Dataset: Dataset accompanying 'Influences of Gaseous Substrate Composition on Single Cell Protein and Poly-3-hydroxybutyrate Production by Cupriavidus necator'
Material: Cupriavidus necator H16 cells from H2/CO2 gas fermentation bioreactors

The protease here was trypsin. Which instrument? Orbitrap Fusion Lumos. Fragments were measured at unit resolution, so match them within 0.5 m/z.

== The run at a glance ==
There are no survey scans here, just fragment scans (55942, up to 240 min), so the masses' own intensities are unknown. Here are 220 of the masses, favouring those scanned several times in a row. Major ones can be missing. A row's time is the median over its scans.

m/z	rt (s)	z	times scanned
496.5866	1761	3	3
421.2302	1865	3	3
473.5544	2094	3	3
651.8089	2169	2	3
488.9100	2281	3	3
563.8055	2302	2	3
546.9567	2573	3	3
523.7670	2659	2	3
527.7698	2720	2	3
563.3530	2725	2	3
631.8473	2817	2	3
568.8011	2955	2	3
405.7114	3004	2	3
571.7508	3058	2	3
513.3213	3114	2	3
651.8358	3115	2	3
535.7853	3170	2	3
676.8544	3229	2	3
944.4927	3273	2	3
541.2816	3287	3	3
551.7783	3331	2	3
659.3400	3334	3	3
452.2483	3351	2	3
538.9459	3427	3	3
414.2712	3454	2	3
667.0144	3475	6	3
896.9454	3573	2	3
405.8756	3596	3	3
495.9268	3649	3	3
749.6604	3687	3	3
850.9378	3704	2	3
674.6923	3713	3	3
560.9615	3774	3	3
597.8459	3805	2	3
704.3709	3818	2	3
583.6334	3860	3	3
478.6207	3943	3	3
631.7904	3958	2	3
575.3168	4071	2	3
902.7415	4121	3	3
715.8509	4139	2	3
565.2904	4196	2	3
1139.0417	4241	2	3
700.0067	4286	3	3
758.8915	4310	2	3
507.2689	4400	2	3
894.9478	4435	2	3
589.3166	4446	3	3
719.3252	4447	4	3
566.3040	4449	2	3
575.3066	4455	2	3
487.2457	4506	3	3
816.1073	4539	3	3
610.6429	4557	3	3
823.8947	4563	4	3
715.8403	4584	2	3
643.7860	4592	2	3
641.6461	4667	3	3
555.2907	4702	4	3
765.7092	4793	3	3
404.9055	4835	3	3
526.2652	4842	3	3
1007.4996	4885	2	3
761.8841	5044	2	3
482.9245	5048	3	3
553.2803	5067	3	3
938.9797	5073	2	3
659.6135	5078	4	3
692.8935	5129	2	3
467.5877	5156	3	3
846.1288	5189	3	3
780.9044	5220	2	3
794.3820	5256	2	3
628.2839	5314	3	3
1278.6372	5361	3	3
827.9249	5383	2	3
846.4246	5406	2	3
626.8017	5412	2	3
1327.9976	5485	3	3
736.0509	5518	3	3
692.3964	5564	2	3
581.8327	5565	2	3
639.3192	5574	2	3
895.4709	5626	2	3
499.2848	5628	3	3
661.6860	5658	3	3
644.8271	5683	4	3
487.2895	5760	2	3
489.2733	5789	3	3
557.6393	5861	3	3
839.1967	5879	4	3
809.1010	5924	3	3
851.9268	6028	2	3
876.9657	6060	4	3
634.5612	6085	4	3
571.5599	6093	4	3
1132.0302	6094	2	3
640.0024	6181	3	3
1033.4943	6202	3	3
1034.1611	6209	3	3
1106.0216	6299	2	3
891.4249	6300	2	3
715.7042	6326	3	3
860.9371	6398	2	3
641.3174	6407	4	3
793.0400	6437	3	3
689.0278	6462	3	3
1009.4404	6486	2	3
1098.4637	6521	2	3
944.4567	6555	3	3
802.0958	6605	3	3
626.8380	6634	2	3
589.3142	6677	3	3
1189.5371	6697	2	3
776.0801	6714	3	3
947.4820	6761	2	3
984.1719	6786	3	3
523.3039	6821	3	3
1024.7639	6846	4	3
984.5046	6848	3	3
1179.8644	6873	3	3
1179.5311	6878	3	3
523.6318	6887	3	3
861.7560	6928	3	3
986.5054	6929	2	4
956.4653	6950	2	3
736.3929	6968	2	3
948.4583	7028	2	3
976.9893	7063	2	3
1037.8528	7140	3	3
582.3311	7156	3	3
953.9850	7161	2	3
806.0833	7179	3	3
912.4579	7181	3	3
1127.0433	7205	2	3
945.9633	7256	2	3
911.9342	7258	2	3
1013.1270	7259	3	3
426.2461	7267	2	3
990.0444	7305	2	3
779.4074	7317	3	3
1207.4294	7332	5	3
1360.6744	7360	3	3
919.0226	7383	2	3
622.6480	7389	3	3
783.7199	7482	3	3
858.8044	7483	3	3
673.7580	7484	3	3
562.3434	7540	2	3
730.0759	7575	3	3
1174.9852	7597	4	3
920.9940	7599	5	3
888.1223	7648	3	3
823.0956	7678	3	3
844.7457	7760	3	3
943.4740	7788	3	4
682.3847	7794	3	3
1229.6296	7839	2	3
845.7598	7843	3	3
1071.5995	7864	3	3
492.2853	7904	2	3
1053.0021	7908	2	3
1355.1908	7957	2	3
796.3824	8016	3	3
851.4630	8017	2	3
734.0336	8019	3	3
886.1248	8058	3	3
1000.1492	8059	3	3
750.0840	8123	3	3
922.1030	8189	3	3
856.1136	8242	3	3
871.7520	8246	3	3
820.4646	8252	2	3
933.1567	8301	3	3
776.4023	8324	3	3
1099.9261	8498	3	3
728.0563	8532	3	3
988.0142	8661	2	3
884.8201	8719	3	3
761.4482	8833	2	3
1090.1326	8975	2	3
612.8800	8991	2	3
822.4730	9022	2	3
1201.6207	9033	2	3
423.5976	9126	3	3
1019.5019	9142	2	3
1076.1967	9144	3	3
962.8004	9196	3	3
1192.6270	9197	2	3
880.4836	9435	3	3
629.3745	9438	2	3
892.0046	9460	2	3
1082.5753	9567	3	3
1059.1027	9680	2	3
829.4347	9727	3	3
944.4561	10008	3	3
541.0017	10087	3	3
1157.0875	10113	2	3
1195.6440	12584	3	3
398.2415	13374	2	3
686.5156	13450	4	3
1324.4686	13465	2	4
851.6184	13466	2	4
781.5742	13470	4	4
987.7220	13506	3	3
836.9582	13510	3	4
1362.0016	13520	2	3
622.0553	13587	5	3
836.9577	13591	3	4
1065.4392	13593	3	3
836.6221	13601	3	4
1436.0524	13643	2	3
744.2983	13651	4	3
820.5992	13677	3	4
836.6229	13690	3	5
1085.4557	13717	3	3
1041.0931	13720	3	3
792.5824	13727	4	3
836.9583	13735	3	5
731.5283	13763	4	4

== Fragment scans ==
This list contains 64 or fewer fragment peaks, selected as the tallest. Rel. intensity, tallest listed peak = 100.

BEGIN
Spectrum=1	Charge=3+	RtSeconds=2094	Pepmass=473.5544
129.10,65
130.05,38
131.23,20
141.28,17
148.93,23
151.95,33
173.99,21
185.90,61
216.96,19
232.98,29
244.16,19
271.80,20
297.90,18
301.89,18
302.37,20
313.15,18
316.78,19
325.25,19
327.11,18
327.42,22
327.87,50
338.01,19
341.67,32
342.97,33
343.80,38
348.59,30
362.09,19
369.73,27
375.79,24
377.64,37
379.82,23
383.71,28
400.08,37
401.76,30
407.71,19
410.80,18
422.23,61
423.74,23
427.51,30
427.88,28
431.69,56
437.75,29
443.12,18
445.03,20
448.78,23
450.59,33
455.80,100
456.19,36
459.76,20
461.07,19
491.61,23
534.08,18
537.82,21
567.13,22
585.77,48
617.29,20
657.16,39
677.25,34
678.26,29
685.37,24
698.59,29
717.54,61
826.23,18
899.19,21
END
Fragment matches: 617.29 (y11++); 185.90 (b2+ +GQ); 327.87 (b4+ +AA); 445.03 (b8++)
Call: GQAAEHM[Oxidation]FGTTPR (high)
From: Phosphoenolpyruvate carboxykinase [GTP] (pepck, Q0K5F4)

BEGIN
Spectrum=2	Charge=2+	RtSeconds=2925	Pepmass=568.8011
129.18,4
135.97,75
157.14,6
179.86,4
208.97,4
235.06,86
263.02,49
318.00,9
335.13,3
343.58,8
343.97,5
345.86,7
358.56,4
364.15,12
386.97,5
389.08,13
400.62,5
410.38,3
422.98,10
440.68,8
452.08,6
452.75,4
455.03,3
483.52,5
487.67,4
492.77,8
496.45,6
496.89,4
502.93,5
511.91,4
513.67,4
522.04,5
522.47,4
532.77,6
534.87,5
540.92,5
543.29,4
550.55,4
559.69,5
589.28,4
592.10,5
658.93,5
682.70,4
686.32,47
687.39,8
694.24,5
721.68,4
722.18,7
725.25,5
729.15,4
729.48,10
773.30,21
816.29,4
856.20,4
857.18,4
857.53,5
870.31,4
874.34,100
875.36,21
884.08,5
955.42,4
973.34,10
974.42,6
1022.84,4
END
Fragment matches: 318.00 (y3+ +GNK); 389.08 (y4+ +A); 589.28 (y6+ +SI); 686.32 (y7+ +P); 343.58 (y7++); 773.30 (y8+ +S); 874.34 (y9+ +T); 263.02 (b2+ +YV); 364.15 (b3+ +T); 955.42 (y10-H2O+); 235.06 (a2+); 422.98 (a4+); 973.34 (y10+ or b10-NH3+); 559.69 (p-H2O++); 687.39 (y7+ isotope); 875.36 (y9+ isotope)
Call: YVTSPSIAGNK (very high)
From: Thiol:disulfide interchange protein (H16_A0161, Q0KFA8)

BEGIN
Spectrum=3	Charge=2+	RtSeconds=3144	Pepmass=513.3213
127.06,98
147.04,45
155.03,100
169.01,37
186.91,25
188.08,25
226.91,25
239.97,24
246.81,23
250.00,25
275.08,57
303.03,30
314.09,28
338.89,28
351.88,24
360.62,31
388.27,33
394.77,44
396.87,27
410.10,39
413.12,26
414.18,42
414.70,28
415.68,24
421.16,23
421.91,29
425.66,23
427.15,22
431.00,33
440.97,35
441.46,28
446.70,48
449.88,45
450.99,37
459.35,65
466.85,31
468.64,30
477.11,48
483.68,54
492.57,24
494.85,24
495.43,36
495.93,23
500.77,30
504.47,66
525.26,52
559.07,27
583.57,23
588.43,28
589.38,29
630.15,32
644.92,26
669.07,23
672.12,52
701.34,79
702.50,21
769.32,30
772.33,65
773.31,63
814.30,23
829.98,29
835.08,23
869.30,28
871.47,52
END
Fragment matches: 147.04 (y1+ +K); 275.08 (y2+ +K); 388.27 (y3+ +I); 459.35 (y4+ +A); 588.43 (y5+ +E); 701.34 (y6+ +I); 772.33 (y7+ +A); 871.47 (y8+ +V); 155.03 (b2+ +GP); 127.06 (a2+); 504.47 (p-H2O++); 702.50 (y6+ isotope)
Call: GPVAIEAIKK (very high)
From: Fumarate hydratase class I (fumA, Q0K8Q6)

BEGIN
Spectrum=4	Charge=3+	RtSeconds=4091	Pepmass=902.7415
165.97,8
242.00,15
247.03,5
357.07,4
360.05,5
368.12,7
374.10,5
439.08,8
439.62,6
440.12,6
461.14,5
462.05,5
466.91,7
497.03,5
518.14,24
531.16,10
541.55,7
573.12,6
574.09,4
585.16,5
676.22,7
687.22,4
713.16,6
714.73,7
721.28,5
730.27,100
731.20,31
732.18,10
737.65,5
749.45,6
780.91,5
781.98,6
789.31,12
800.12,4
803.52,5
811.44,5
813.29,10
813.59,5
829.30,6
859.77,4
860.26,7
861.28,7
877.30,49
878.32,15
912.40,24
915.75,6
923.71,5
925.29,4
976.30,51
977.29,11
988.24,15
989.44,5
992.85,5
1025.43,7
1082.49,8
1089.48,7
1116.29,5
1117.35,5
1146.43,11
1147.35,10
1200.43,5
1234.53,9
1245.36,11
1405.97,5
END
Fragment matches: 374.10 (y3+ +QAR); 461.14 (y4+ +S); 518.14 (y5+ +G); 730.27 (y7+ +PD); 877.30 (y8+ +M[Oxidation]); 439.08 (y8++); 976.30 (y9+ +V); 1089.48 (y10+ +I); 1146.43 (y11+ +G); 859.77 (y18++); 923.71 (y19++ +Q); 242.00 (b2+ +LQ); 531.16 (b5+ +AAM[Oxidation]); 789.31 (b7+ +EE); 988.24 (b9+ +AQ); 1116.29 (b11+ +GA); 1245.36 (b12+ +E); 780.91 (b16++); 357.07 (y3-NH3+); 713.16 (y7-NH3+); 878.32 (y8+ isotope); 977.29 (y9+ isotope); 1147.35 (y11+ isotope)
Call: LQAAM[Oxidation]EEAQGAEGGNSGIVM[Oxidation]PDGSQAR (very high)
From: Protein-export protein SecB (secB, Q0KET5)

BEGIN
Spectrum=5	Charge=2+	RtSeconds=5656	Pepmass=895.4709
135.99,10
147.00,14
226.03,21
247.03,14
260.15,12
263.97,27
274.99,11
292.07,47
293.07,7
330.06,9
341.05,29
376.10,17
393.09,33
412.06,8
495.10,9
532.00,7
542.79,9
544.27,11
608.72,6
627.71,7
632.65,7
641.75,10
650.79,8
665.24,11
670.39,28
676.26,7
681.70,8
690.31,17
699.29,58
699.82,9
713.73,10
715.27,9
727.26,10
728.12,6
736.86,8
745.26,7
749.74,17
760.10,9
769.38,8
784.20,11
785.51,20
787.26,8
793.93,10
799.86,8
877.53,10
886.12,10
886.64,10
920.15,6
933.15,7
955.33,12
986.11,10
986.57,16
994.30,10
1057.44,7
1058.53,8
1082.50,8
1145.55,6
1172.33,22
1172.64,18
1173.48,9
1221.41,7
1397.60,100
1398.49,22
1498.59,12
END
Fragment matches: 147.00 (y1+ +K); 260.15 (y2+ +L); 670.39 (y6+); 784.20 (y7+ +N); 986.57 (y9+ +TT); 1057.44 (y10+ +A); 1172.33 (y11+ +D); 650.79 (y12++ +Q); 1397.60 (y13+ +P); 699.29 (y13++); 1498.59 (y14+ +T); 749.74 (y14++); 292.07 (b2+ +QY); 393.09 (b3+ +T); 690.31 (y13-H2O++); 274.99 (b2-NH3+); 376.10 (b3-NH3+); 715.27 (b6-H2O+); 787.26 (b7-NH3+); 263.97 (a2+); 886.64 (p-H2O++); 135.99 (immonium Y); 1398.49 (y13+ isotope)
Call: QYTPQDATTNPSLILK (very high)
From: Transaldolase (tal, Q0K979)

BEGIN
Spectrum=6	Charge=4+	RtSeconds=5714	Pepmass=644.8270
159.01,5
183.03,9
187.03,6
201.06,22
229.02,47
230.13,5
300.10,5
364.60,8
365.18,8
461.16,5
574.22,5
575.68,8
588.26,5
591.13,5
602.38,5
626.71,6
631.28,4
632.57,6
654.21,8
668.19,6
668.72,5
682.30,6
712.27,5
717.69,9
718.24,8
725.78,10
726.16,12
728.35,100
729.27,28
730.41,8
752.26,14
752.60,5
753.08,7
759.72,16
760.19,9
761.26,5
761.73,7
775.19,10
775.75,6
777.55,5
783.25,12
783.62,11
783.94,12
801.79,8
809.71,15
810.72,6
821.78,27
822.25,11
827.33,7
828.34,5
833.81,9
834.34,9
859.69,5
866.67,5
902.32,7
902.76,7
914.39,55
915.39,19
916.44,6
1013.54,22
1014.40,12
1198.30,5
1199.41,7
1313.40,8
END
Fragment matches: 461.16 (y4+); 574.22 (y5+ +L); 631.28 (y6+ +G); 728.35 (y7+ +P); 364.60 (y7++); 827.33 (y8+ +V); 914.39 (y9+ +S); 1013.54 (y10+ +V); 752.26 (y16++); 833.81 (y17++ +Y); 902.32 (y18++ +H); 759.72 (y23+++); 783.62 (y24+++ +A); 821.78 (y25+++ +D); 229.02 (b2+ +ID); 300.10 (b3+ +A); 201.06 (a2+); 729.27 (y7+ isotope); 915.39 (y9+ isotope); 1014.40 (y10+ isotope)
Call: IDASTGDLHYGAGPAHVSVPGLSQAR (very high)
From: Hydrogenase maturation factor HypB (hypB, P31902)

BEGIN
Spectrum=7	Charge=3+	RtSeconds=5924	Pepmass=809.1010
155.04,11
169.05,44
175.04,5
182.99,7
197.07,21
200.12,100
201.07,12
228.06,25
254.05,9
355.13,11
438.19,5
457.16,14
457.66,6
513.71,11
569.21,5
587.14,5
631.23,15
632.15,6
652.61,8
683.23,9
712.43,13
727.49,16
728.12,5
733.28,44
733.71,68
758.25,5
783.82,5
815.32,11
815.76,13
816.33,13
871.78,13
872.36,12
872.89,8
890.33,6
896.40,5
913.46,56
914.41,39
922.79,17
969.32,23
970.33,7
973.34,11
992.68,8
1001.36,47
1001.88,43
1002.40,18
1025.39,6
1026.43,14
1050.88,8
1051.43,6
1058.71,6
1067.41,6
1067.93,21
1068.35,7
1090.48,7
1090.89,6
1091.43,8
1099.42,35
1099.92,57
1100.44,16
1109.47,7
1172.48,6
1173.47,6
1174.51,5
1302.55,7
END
Fragment matches: 175.04 (y1+ +R); 631.23 (y6+); 816.33 (y8+ +GK); 913.46 (y9+ +P); 457.16 (y9++); 1026.43 (y10+ +L); 513.71 (y10++); 587.14 (y11++ +M[Oxidation]); 1302.55 (y12+ +E); 758.25 (y14++ +NV); 815.76 (y15++ +N); 871.78 (y16++ +I); 922.79 (y17++ +T); 973.34 (y18++ +T); 1001.36 (y19++ +G); 1050.88 (y20++ +V); 1099.92 (y21++ +P); 733.71 (y21+++); 228.06 (b2+ +NI); 683.23 (b7+); 896.40 (y9-NH3+); 200.12 (a2+); 632.15 (y6+ isotope); 914.41 (y9+ isotope)
Call: NIPVGTTINNVEM[Oxidation]LPGKGSQIAR (very high)
From: Large ribosomal subunit protein uL2 (rplB, Q0K622)

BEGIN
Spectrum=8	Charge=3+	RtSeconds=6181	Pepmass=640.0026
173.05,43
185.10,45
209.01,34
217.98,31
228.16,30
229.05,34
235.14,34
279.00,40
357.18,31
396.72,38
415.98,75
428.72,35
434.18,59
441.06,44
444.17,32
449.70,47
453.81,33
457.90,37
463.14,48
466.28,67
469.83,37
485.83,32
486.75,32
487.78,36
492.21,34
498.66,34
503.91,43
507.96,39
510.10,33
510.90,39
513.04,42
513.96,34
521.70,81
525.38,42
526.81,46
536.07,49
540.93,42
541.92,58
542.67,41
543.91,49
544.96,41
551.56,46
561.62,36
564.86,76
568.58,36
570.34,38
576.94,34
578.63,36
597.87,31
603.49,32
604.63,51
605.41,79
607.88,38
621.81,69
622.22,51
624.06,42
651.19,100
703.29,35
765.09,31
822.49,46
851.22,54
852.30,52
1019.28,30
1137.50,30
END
Fragment matches: 217.98 (y2+ +AK); 536.07 (y5+ +FGN); 651.19 (y6+ +D); 851.22 (y8+ +SI); 1019.28 (y10+ +PA); 510.10 (y10++); 624.06 (y12++ +ID); 444.17 (b5+); 498.66 (b10++); 765.09 (b15++)
Call: AGSVEVKIDPASIDFGNAK (very high)
From: Polyisoprenoid-binding protein (H16_A3121, Q0K725)

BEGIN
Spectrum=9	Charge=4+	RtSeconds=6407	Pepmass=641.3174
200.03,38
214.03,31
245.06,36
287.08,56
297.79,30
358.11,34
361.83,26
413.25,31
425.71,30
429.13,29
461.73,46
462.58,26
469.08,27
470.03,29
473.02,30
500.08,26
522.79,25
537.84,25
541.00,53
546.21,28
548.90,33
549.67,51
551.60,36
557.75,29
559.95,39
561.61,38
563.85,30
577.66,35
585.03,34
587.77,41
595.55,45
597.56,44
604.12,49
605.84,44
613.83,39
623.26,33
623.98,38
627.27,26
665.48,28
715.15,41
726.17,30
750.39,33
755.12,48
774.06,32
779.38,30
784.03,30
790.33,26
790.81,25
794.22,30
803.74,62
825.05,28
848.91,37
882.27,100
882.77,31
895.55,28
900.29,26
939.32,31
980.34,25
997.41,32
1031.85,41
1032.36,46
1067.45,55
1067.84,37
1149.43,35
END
Fragment matches: 750.39 (y8+); 1149.43 (y12+); 803.74 (y17++); 559.95 (y18+++ +A); 882.27 (y19++ +S); 939.32 (y20++ +L); 1032.36 (y22++ +AD); 1067.45 (y23++ +A); 784.03 (y26+++ +SGA); 214.03 (b3+ +AAA); 358.11 (b5+ +SG); 429.13 (b6+ +A); 500.08 (b7+ +A)
Call: AAASGAAADLSAAADKAKAEAGSAMADAK (very high)
From: LIPOPROTEIN (H16_A3341, Q0K6G1)

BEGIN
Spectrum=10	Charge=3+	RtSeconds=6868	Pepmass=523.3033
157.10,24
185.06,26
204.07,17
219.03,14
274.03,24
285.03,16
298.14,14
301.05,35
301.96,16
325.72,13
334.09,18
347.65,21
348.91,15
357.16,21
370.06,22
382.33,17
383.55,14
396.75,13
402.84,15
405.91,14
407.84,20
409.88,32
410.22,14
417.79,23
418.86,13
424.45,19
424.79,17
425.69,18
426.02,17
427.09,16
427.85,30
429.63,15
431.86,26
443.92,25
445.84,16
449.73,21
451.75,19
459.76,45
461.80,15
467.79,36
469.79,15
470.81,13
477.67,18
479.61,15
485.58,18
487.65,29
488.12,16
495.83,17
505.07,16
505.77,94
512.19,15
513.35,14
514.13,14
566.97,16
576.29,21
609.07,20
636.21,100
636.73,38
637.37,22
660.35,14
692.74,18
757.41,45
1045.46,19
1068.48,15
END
Fragment matches: 488.12 (y4+); 660.35 (y6+ +TA); 757.41 (y7+ +P); 505.77 (b9++); 157.10 (y1-H2O+); 298.14 (b3-NH3+); 410.22 (b4-H2O+); 357.16 (y3-H2O+ or b6++)
Call: QVSLHFVPTAILSR (high)
From: Molybdopterin adenylyltransferase (mog, Q0K885)

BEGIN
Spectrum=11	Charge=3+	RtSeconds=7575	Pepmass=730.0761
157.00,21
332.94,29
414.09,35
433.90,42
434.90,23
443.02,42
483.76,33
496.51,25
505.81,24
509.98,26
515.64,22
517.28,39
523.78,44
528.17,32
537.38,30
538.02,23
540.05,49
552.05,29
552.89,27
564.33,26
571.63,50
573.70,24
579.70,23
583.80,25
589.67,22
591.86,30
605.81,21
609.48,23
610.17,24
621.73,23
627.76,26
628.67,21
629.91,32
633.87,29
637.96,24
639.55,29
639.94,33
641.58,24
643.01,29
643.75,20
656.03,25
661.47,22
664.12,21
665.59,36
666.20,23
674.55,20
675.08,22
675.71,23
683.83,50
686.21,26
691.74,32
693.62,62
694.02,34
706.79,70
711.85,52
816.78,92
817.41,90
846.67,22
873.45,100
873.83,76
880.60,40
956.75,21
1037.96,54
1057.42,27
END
Fragment matches: 332.94 (y6++); 706.79 (y13++); 816.78 (y15++ +GY); 873.83 (y16++ +I); 1037.96 (y19++ +AEE); 583.80 (b11-H2O++); 157.00 (a2+ or y1-H2O+)
Call: LAEEIGYPLVVRPSYVLGGR (high)
From: Carbamoyl phosphate synthase large chain (carB2, Q0K8Y0)

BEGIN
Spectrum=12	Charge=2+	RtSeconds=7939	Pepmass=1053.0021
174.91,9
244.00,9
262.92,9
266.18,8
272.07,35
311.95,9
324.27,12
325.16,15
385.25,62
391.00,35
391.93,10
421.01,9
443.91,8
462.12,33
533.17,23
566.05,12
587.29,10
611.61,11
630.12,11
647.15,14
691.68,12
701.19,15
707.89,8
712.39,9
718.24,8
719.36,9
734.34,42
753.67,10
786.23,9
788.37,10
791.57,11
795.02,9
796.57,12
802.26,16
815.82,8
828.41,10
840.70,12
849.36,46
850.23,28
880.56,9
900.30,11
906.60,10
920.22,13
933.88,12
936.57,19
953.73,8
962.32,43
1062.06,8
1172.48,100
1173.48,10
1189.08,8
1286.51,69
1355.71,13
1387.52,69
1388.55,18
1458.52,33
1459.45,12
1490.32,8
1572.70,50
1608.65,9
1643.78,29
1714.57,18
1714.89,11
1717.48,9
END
Fragment matches: 174.91 (y1+ +R); 272.07 (y2+ +P); 385.25 (y3+ +L); 587.29 (y5+ +SD); 734.34 (y6+ +F); 849.36 (y7+ +D); 962.32 (y8+ +L); 1172.48 (y10+ +PL); 1286.51 (y11+ +N); 1387.52 (y12+ +T); 1458.52 (y13+ +A); 1572.70 (y14+ +N); 1643.78 (y15+ +A); 1714.57 (y16+ +A); 262.92 (b2+ +M[Oxidation]D); 391.00 (b3+ +Q); 462.12 (b4+ +A); 533.17 (b5+ +A); 647.15 (b6+ +N); 718.24 (b7+ +A); 443.91 (b4-H2O+); 630.12 (b6-NH3+); 701.19 (b7-NH3+); 802.26 (b8-NH3+); 391.93 (b3+ isotope); 850.23 (y7+ isotope); 1173.48 (y10+ isotope); 1388.55 (y12+ isotope); 1459.45 (y13+ isotope)
Call: M[Oxidation]DQAANATNPLLDFSDLPR (very high)
From: oligopeptidase A (dcp, Q0KBW6)

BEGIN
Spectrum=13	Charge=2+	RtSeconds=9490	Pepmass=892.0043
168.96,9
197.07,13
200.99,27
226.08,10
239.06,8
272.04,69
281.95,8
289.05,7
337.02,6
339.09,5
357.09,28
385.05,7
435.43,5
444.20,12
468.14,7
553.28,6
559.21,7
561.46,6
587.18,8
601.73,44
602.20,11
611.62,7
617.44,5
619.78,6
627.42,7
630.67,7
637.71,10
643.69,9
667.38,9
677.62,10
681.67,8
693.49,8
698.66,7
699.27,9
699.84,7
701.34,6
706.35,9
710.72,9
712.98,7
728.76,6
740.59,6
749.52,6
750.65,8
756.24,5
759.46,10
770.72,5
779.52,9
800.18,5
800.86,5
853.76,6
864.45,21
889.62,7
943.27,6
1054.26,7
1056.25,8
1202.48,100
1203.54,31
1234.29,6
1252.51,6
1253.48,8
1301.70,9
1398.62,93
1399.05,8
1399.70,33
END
Fragment matches: 444.20 (y4+); 559.21 (y5+ +D); 706.35 (y6+ +F); 864.45 (y8+ +SA); 1202.48 (y11+ +PQL); 601.73 (y11++); 1301.70 (y12+ +V); 1398.62 (y13+ +P); 200.99 (b2+ +AE); 272.04 (b3+ +A); 385.05 (b4+ +L); 357.09 (a4+); 1203.54 (y11+ isotope)
Call: AEALPVPQLSAFDALLK (very high)
From: Pyruvate dehydrogenase E1 component (pdhA, Q59097)

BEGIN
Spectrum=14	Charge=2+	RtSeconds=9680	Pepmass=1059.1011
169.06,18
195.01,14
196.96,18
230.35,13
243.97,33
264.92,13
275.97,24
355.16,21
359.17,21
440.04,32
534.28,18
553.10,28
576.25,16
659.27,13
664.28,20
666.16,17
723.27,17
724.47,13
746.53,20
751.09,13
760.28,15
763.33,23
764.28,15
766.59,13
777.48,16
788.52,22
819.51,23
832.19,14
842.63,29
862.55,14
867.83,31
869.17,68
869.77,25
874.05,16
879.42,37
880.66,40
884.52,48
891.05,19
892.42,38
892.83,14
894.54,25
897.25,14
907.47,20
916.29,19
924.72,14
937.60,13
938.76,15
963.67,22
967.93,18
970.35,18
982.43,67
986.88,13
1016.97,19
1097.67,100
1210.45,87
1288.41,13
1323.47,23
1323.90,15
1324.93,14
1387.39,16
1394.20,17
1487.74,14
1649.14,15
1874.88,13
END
Fragment matches: 869.17 (y8+); 982.43 (y9+ +L); 1097.67 (y10+ +D); 1210.45 (y11+ +L); 1323.47 (y12+ +L); 937.60 (y17++); 243.97 (b2+ +DQ); 440.04 (b4+ +PV); 553.10 (b5+ +I); 666.16 (b6+ +L); 907.47 (b8+ +QL); 879.42 (a8+)
Call: DQPVILQLLDLPQAQQAVK (very high)
From: Malate dehydrogenase (mdh, Q0K8F5)

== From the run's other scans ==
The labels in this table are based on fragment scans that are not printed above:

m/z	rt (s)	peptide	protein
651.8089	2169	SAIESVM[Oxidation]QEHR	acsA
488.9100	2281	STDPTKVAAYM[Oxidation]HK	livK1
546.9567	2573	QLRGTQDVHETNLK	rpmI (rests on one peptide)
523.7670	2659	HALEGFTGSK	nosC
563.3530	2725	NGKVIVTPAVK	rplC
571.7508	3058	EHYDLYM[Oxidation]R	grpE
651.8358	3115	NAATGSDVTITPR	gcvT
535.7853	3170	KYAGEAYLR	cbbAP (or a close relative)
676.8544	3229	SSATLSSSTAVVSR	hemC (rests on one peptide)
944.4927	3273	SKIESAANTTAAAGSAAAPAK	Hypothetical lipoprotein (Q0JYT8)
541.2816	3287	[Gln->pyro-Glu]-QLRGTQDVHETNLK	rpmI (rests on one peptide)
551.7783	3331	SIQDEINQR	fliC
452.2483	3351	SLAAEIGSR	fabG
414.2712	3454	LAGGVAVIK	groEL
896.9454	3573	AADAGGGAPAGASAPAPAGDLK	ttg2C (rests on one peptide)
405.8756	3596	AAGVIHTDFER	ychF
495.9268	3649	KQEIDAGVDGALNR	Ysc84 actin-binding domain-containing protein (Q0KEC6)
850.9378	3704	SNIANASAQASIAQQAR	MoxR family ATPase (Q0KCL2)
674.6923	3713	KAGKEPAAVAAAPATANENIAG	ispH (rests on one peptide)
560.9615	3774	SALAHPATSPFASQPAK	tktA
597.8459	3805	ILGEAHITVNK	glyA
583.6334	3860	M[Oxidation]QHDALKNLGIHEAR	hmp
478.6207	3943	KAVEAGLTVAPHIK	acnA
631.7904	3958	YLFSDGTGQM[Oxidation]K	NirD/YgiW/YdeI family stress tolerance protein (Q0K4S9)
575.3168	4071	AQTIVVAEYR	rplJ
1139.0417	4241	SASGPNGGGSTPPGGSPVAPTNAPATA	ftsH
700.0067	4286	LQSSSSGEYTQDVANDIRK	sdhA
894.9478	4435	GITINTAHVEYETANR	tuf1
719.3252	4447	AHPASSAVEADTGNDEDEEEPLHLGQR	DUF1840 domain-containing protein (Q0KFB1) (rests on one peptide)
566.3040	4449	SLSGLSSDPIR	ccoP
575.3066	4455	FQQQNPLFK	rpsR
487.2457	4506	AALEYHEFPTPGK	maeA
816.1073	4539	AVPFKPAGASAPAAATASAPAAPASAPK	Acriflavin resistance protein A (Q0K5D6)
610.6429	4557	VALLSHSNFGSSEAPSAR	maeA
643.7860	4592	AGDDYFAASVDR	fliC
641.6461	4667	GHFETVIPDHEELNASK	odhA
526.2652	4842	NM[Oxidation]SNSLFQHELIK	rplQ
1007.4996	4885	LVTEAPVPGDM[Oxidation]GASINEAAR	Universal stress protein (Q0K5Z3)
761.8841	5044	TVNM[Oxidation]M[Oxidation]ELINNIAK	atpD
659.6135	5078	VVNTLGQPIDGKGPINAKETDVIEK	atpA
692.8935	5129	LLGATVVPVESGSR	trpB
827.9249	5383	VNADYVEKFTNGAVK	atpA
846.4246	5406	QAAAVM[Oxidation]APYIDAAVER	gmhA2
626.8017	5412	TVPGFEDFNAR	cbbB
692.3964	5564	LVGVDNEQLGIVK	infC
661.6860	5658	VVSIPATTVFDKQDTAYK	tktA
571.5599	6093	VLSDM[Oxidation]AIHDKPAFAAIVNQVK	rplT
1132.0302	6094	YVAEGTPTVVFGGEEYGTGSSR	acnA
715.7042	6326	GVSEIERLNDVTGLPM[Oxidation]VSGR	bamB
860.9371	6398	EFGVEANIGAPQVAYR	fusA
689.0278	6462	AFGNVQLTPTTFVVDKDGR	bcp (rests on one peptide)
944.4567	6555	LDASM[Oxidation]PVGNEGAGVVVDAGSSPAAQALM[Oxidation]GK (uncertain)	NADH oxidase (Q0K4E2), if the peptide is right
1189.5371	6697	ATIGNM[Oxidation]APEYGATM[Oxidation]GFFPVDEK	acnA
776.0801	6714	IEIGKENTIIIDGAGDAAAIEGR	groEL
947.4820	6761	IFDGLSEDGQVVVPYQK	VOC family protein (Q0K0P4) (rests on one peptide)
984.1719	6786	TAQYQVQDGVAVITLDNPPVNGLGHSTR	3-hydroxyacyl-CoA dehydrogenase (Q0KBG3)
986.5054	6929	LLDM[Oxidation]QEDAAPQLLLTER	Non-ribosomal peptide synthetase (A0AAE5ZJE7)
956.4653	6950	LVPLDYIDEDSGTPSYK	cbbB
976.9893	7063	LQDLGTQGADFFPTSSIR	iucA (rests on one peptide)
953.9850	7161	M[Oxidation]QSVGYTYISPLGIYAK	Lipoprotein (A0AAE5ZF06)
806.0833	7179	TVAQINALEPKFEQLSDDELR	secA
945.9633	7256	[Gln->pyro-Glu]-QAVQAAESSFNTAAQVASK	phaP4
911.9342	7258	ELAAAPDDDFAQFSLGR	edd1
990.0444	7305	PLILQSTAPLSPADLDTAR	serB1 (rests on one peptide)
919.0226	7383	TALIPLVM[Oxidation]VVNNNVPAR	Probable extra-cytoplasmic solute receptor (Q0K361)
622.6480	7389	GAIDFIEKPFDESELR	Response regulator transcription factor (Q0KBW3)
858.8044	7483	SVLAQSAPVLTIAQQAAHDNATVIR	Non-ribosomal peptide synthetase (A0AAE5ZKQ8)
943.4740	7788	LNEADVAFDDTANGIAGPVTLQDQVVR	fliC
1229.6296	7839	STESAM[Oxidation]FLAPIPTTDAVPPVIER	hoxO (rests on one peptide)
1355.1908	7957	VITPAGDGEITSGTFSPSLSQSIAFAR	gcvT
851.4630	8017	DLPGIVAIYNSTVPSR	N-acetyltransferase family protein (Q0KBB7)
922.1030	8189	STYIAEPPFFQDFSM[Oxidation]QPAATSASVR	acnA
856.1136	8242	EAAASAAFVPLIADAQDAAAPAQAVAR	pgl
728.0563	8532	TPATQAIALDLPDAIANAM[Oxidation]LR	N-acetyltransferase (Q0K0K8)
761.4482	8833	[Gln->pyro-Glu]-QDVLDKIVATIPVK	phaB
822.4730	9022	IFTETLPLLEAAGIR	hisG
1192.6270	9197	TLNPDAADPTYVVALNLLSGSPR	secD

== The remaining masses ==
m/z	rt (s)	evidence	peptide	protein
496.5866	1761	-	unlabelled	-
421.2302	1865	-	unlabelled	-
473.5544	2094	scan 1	GQAAEHM[Oxidation]FGTTPR	pepck
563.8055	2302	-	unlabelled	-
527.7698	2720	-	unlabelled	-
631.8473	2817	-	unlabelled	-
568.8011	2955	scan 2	YVTSPSIAGNK	Thiol:disulfide interchange protein (Q0KFA8)
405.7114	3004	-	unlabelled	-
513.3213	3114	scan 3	GPVAIEAIKK	fumA
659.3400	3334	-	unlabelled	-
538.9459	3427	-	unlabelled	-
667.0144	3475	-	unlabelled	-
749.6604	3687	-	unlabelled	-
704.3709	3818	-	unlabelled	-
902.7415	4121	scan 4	LQAAM[Oxidation]EEAQGAEGGNSGIVM[Oxidation]PDGSQAR	secB
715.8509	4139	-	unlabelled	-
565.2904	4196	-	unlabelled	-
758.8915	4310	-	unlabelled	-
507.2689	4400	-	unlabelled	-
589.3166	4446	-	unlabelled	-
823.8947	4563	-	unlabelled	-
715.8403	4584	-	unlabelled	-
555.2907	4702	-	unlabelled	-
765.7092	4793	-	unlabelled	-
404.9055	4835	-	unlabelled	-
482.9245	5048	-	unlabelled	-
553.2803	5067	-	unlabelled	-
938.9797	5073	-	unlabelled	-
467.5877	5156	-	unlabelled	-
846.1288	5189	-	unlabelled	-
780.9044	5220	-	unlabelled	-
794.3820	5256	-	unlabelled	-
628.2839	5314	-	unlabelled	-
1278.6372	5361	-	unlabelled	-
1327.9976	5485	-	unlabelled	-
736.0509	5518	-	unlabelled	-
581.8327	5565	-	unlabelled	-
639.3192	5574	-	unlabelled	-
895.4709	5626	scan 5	QYTPQDATTNPSLILK	tal
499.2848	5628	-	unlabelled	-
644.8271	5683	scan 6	IDASTGDLHYGAGPAHVSVPGLSQAR	hypB
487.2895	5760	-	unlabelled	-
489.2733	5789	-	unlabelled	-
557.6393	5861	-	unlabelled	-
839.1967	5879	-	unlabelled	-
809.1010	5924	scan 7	NIPVGTTINNVEM[Oxidation]LPGKGSQIAR	rplB
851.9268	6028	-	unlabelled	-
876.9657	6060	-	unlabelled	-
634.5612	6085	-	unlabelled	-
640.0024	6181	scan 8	AGSVEVKIDPASIDFGNAK	Polyisoprenoid-binding protein (Q0K725)
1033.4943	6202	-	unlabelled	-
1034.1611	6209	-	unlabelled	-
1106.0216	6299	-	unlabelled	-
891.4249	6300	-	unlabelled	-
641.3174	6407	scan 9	AAASGAAADLSAAADKAKAEAGSAMADAK	LIPOPROTEIN (Q0K6G1)
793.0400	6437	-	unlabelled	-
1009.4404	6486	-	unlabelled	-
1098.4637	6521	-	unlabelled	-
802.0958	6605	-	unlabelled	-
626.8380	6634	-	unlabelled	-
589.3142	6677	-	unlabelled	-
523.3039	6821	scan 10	QVSLHFVPTAILSR	mog
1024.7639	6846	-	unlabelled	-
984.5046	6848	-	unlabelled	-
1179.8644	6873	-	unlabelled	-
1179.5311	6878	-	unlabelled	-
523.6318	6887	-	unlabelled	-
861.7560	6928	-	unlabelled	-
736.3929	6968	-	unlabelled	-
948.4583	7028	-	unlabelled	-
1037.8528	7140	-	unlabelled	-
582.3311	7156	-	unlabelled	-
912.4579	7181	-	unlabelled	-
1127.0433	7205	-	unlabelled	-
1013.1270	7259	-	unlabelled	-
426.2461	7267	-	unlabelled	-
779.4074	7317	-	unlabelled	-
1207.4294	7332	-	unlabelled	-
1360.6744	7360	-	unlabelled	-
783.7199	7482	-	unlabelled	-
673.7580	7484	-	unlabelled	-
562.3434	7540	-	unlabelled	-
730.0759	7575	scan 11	LAEEIGYPLVVRPSYVLGGR	carB2
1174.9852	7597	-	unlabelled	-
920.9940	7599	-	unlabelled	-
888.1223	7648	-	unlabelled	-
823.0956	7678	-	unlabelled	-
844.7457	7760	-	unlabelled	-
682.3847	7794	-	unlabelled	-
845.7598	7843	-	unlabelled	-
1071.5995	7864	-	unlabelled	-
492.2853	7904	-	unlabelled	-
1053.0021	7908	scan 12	M[Oxidation]DQAANATNPLLDFSDLPR	dcp
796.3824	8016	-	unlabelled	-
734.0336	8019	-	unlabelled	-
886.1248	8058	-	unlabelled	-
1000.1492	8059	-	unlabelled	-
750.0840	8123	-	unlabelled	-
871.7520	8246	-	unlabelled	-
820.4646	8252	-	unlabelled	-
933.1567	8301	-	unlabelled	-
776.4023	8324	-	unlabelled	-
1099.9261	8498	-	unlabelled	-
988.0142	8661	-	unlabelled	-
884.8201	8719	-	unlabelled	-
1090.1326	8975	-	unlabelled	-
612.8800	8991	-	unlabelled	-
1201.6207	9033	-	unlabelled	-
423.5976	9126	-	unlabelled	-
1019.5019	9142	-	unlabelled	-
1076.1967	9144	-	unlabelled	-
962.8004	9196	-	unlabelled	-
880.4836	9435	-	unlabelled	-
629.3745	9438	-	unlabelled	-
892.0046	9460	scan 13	AEALPVPQLSAFDALLK	pdhA
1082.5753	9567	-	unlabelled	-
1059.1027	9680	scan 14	DQPVILQLLDLPQAQQAVK	mdh
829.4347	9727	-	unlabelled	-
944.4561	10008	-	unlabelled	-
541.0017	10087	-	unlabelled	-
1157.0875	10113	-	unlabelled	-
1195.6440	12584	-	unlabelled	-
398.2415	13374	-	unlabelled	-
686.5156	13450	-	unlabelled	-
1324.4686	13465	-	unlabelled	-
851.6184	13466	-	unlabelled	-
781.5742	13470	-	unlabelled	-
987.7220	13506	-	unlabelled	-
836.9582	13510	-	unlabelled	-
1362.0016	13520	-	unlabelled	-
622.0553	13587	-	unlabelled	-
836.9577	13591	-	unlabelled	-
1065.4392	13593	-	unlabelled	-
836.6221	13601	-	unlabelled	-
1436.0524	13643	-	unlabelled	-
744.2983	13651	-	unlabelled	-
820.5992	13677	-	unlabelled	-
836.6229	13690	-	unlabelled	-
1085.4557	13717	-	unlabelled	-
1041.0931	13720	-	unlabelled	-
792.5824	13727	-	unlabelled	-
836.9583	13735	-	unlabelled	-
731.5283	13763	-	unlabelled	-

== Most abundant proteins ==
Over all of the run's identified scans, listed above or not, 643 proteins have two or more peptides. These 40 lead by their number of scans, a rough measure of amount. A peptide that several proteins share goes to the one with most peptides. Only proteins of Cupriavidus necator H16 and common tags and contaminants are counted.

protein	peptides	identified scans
Chaperonin GroEL (groEL, Q0KDR7)	60	487
Phasin (phaP1, Q0KBV4)	23	294
Elongation factor Tu (tuf1, Q0K5Z9)	21	153
Acetyl-CoA acetyltransferase (phaA, P14611)	19	124
Ribulose bisphosphate carboxylase large chain, chromosomal (cbbL1, Q0K1E0)	20	116
ATP synthase subunit beta (atpD, Q0K5M7)	20	112
Fructose-bisphosphate aldolase, plasmid (cbbAP, Q59101)	16	109
Chaperone protein DnaK (dnaK, Q0K757)	29	101
Elongation factor G (fusA, Q0K611)	25	97
30S ribosomal protein S1 (rpsA, Q0KDH6)	20	87
Glyceraldehyde-3-phosphate dehydrogenase, chromosomal (cbbGC, P50321) (or a close relative)	12	80
Electron transfer flavoprotein subunit beta (fixA, Q0KDG0)	14	79
Trigger factor (tig, Q0KBK5)	25	76
Ribulose bisphosphate carboxylase small subunit, plasmid (cbbS, Q59102)	5	74
Co-chaperonin GroES (groES, Q0KDR8)	15	72
Fructose-1,6-bisphosphatase class 1 3 (fbp3, P19912)	10	70
ATP synthase subunit alpha (atpA, Q0K5M5)	16	69
Flavohemoprotein (hmp, P39662)	12	69
Succinate--CoA ligase [ADP-forming] subunit beta (sucC, Q0KE75)	15	66
DNA-directed RNA polymerase subunit beta' (rpoC, Q0K607)	24	64
Large ribosomal subunit protein uL4 (rplD, Q0K620)	16	63
Glyceraldehyde-3-phosphate dehydrogenase (gapA, Q0K700)	10	61
DNA-directed RNA polymerase subunit beta (rpoB, Q0K606)	23	60
Pyruvate dehydrogenase E1 component (pdhA, Q59097)	19	59
Flagellin (fliC, Q0JYN2)	18	59
Malate dehydrogenase (mdh, Q0K8F5)	14	59
Succinate--CoA ligase [ADP-forming] subunit alpha (sucD, Q0KE74)	9	59
Ketol-acid reductoisomerase (NADP(+)) (ilvC, Q0KCU2)	11	58
Large ribosomal subunit protein uL6 (rplF, Q0K634)	9	55
DUF2059 domain-containing protein (H16_A0790, Q0KDI4)	8	53
Acetoacetyl-CoA reductase (phaB, P14697)	11	52
Peptidyl-prolyl cis-trans isomerase (ppiB, Q0KCB2)	10	52
ABC-type transporter, periplasmic component: HAAT family (H16_A3630, Q0K5N4)	17	51
Large ribosomal subunit protein uL10 (rplJ, Q0K604)	11	50
ABC-type transporter, periplasmic component: HAAT family (livK1, Q0K8G3)	14	49
Trypsin (P00761, Sus scrofa), a common contaminant	4	49
ABC-type transporter, periplasmic component: HAAT family (livK2, Q0K7B6)	15	48
Uncharacterized protein (H16_A1359, Q0KBX4)	7	48
Aconitate hydratase (acnA, Q0K8F1)	18	47
Enolase (eno, Q0KCE2)	12	47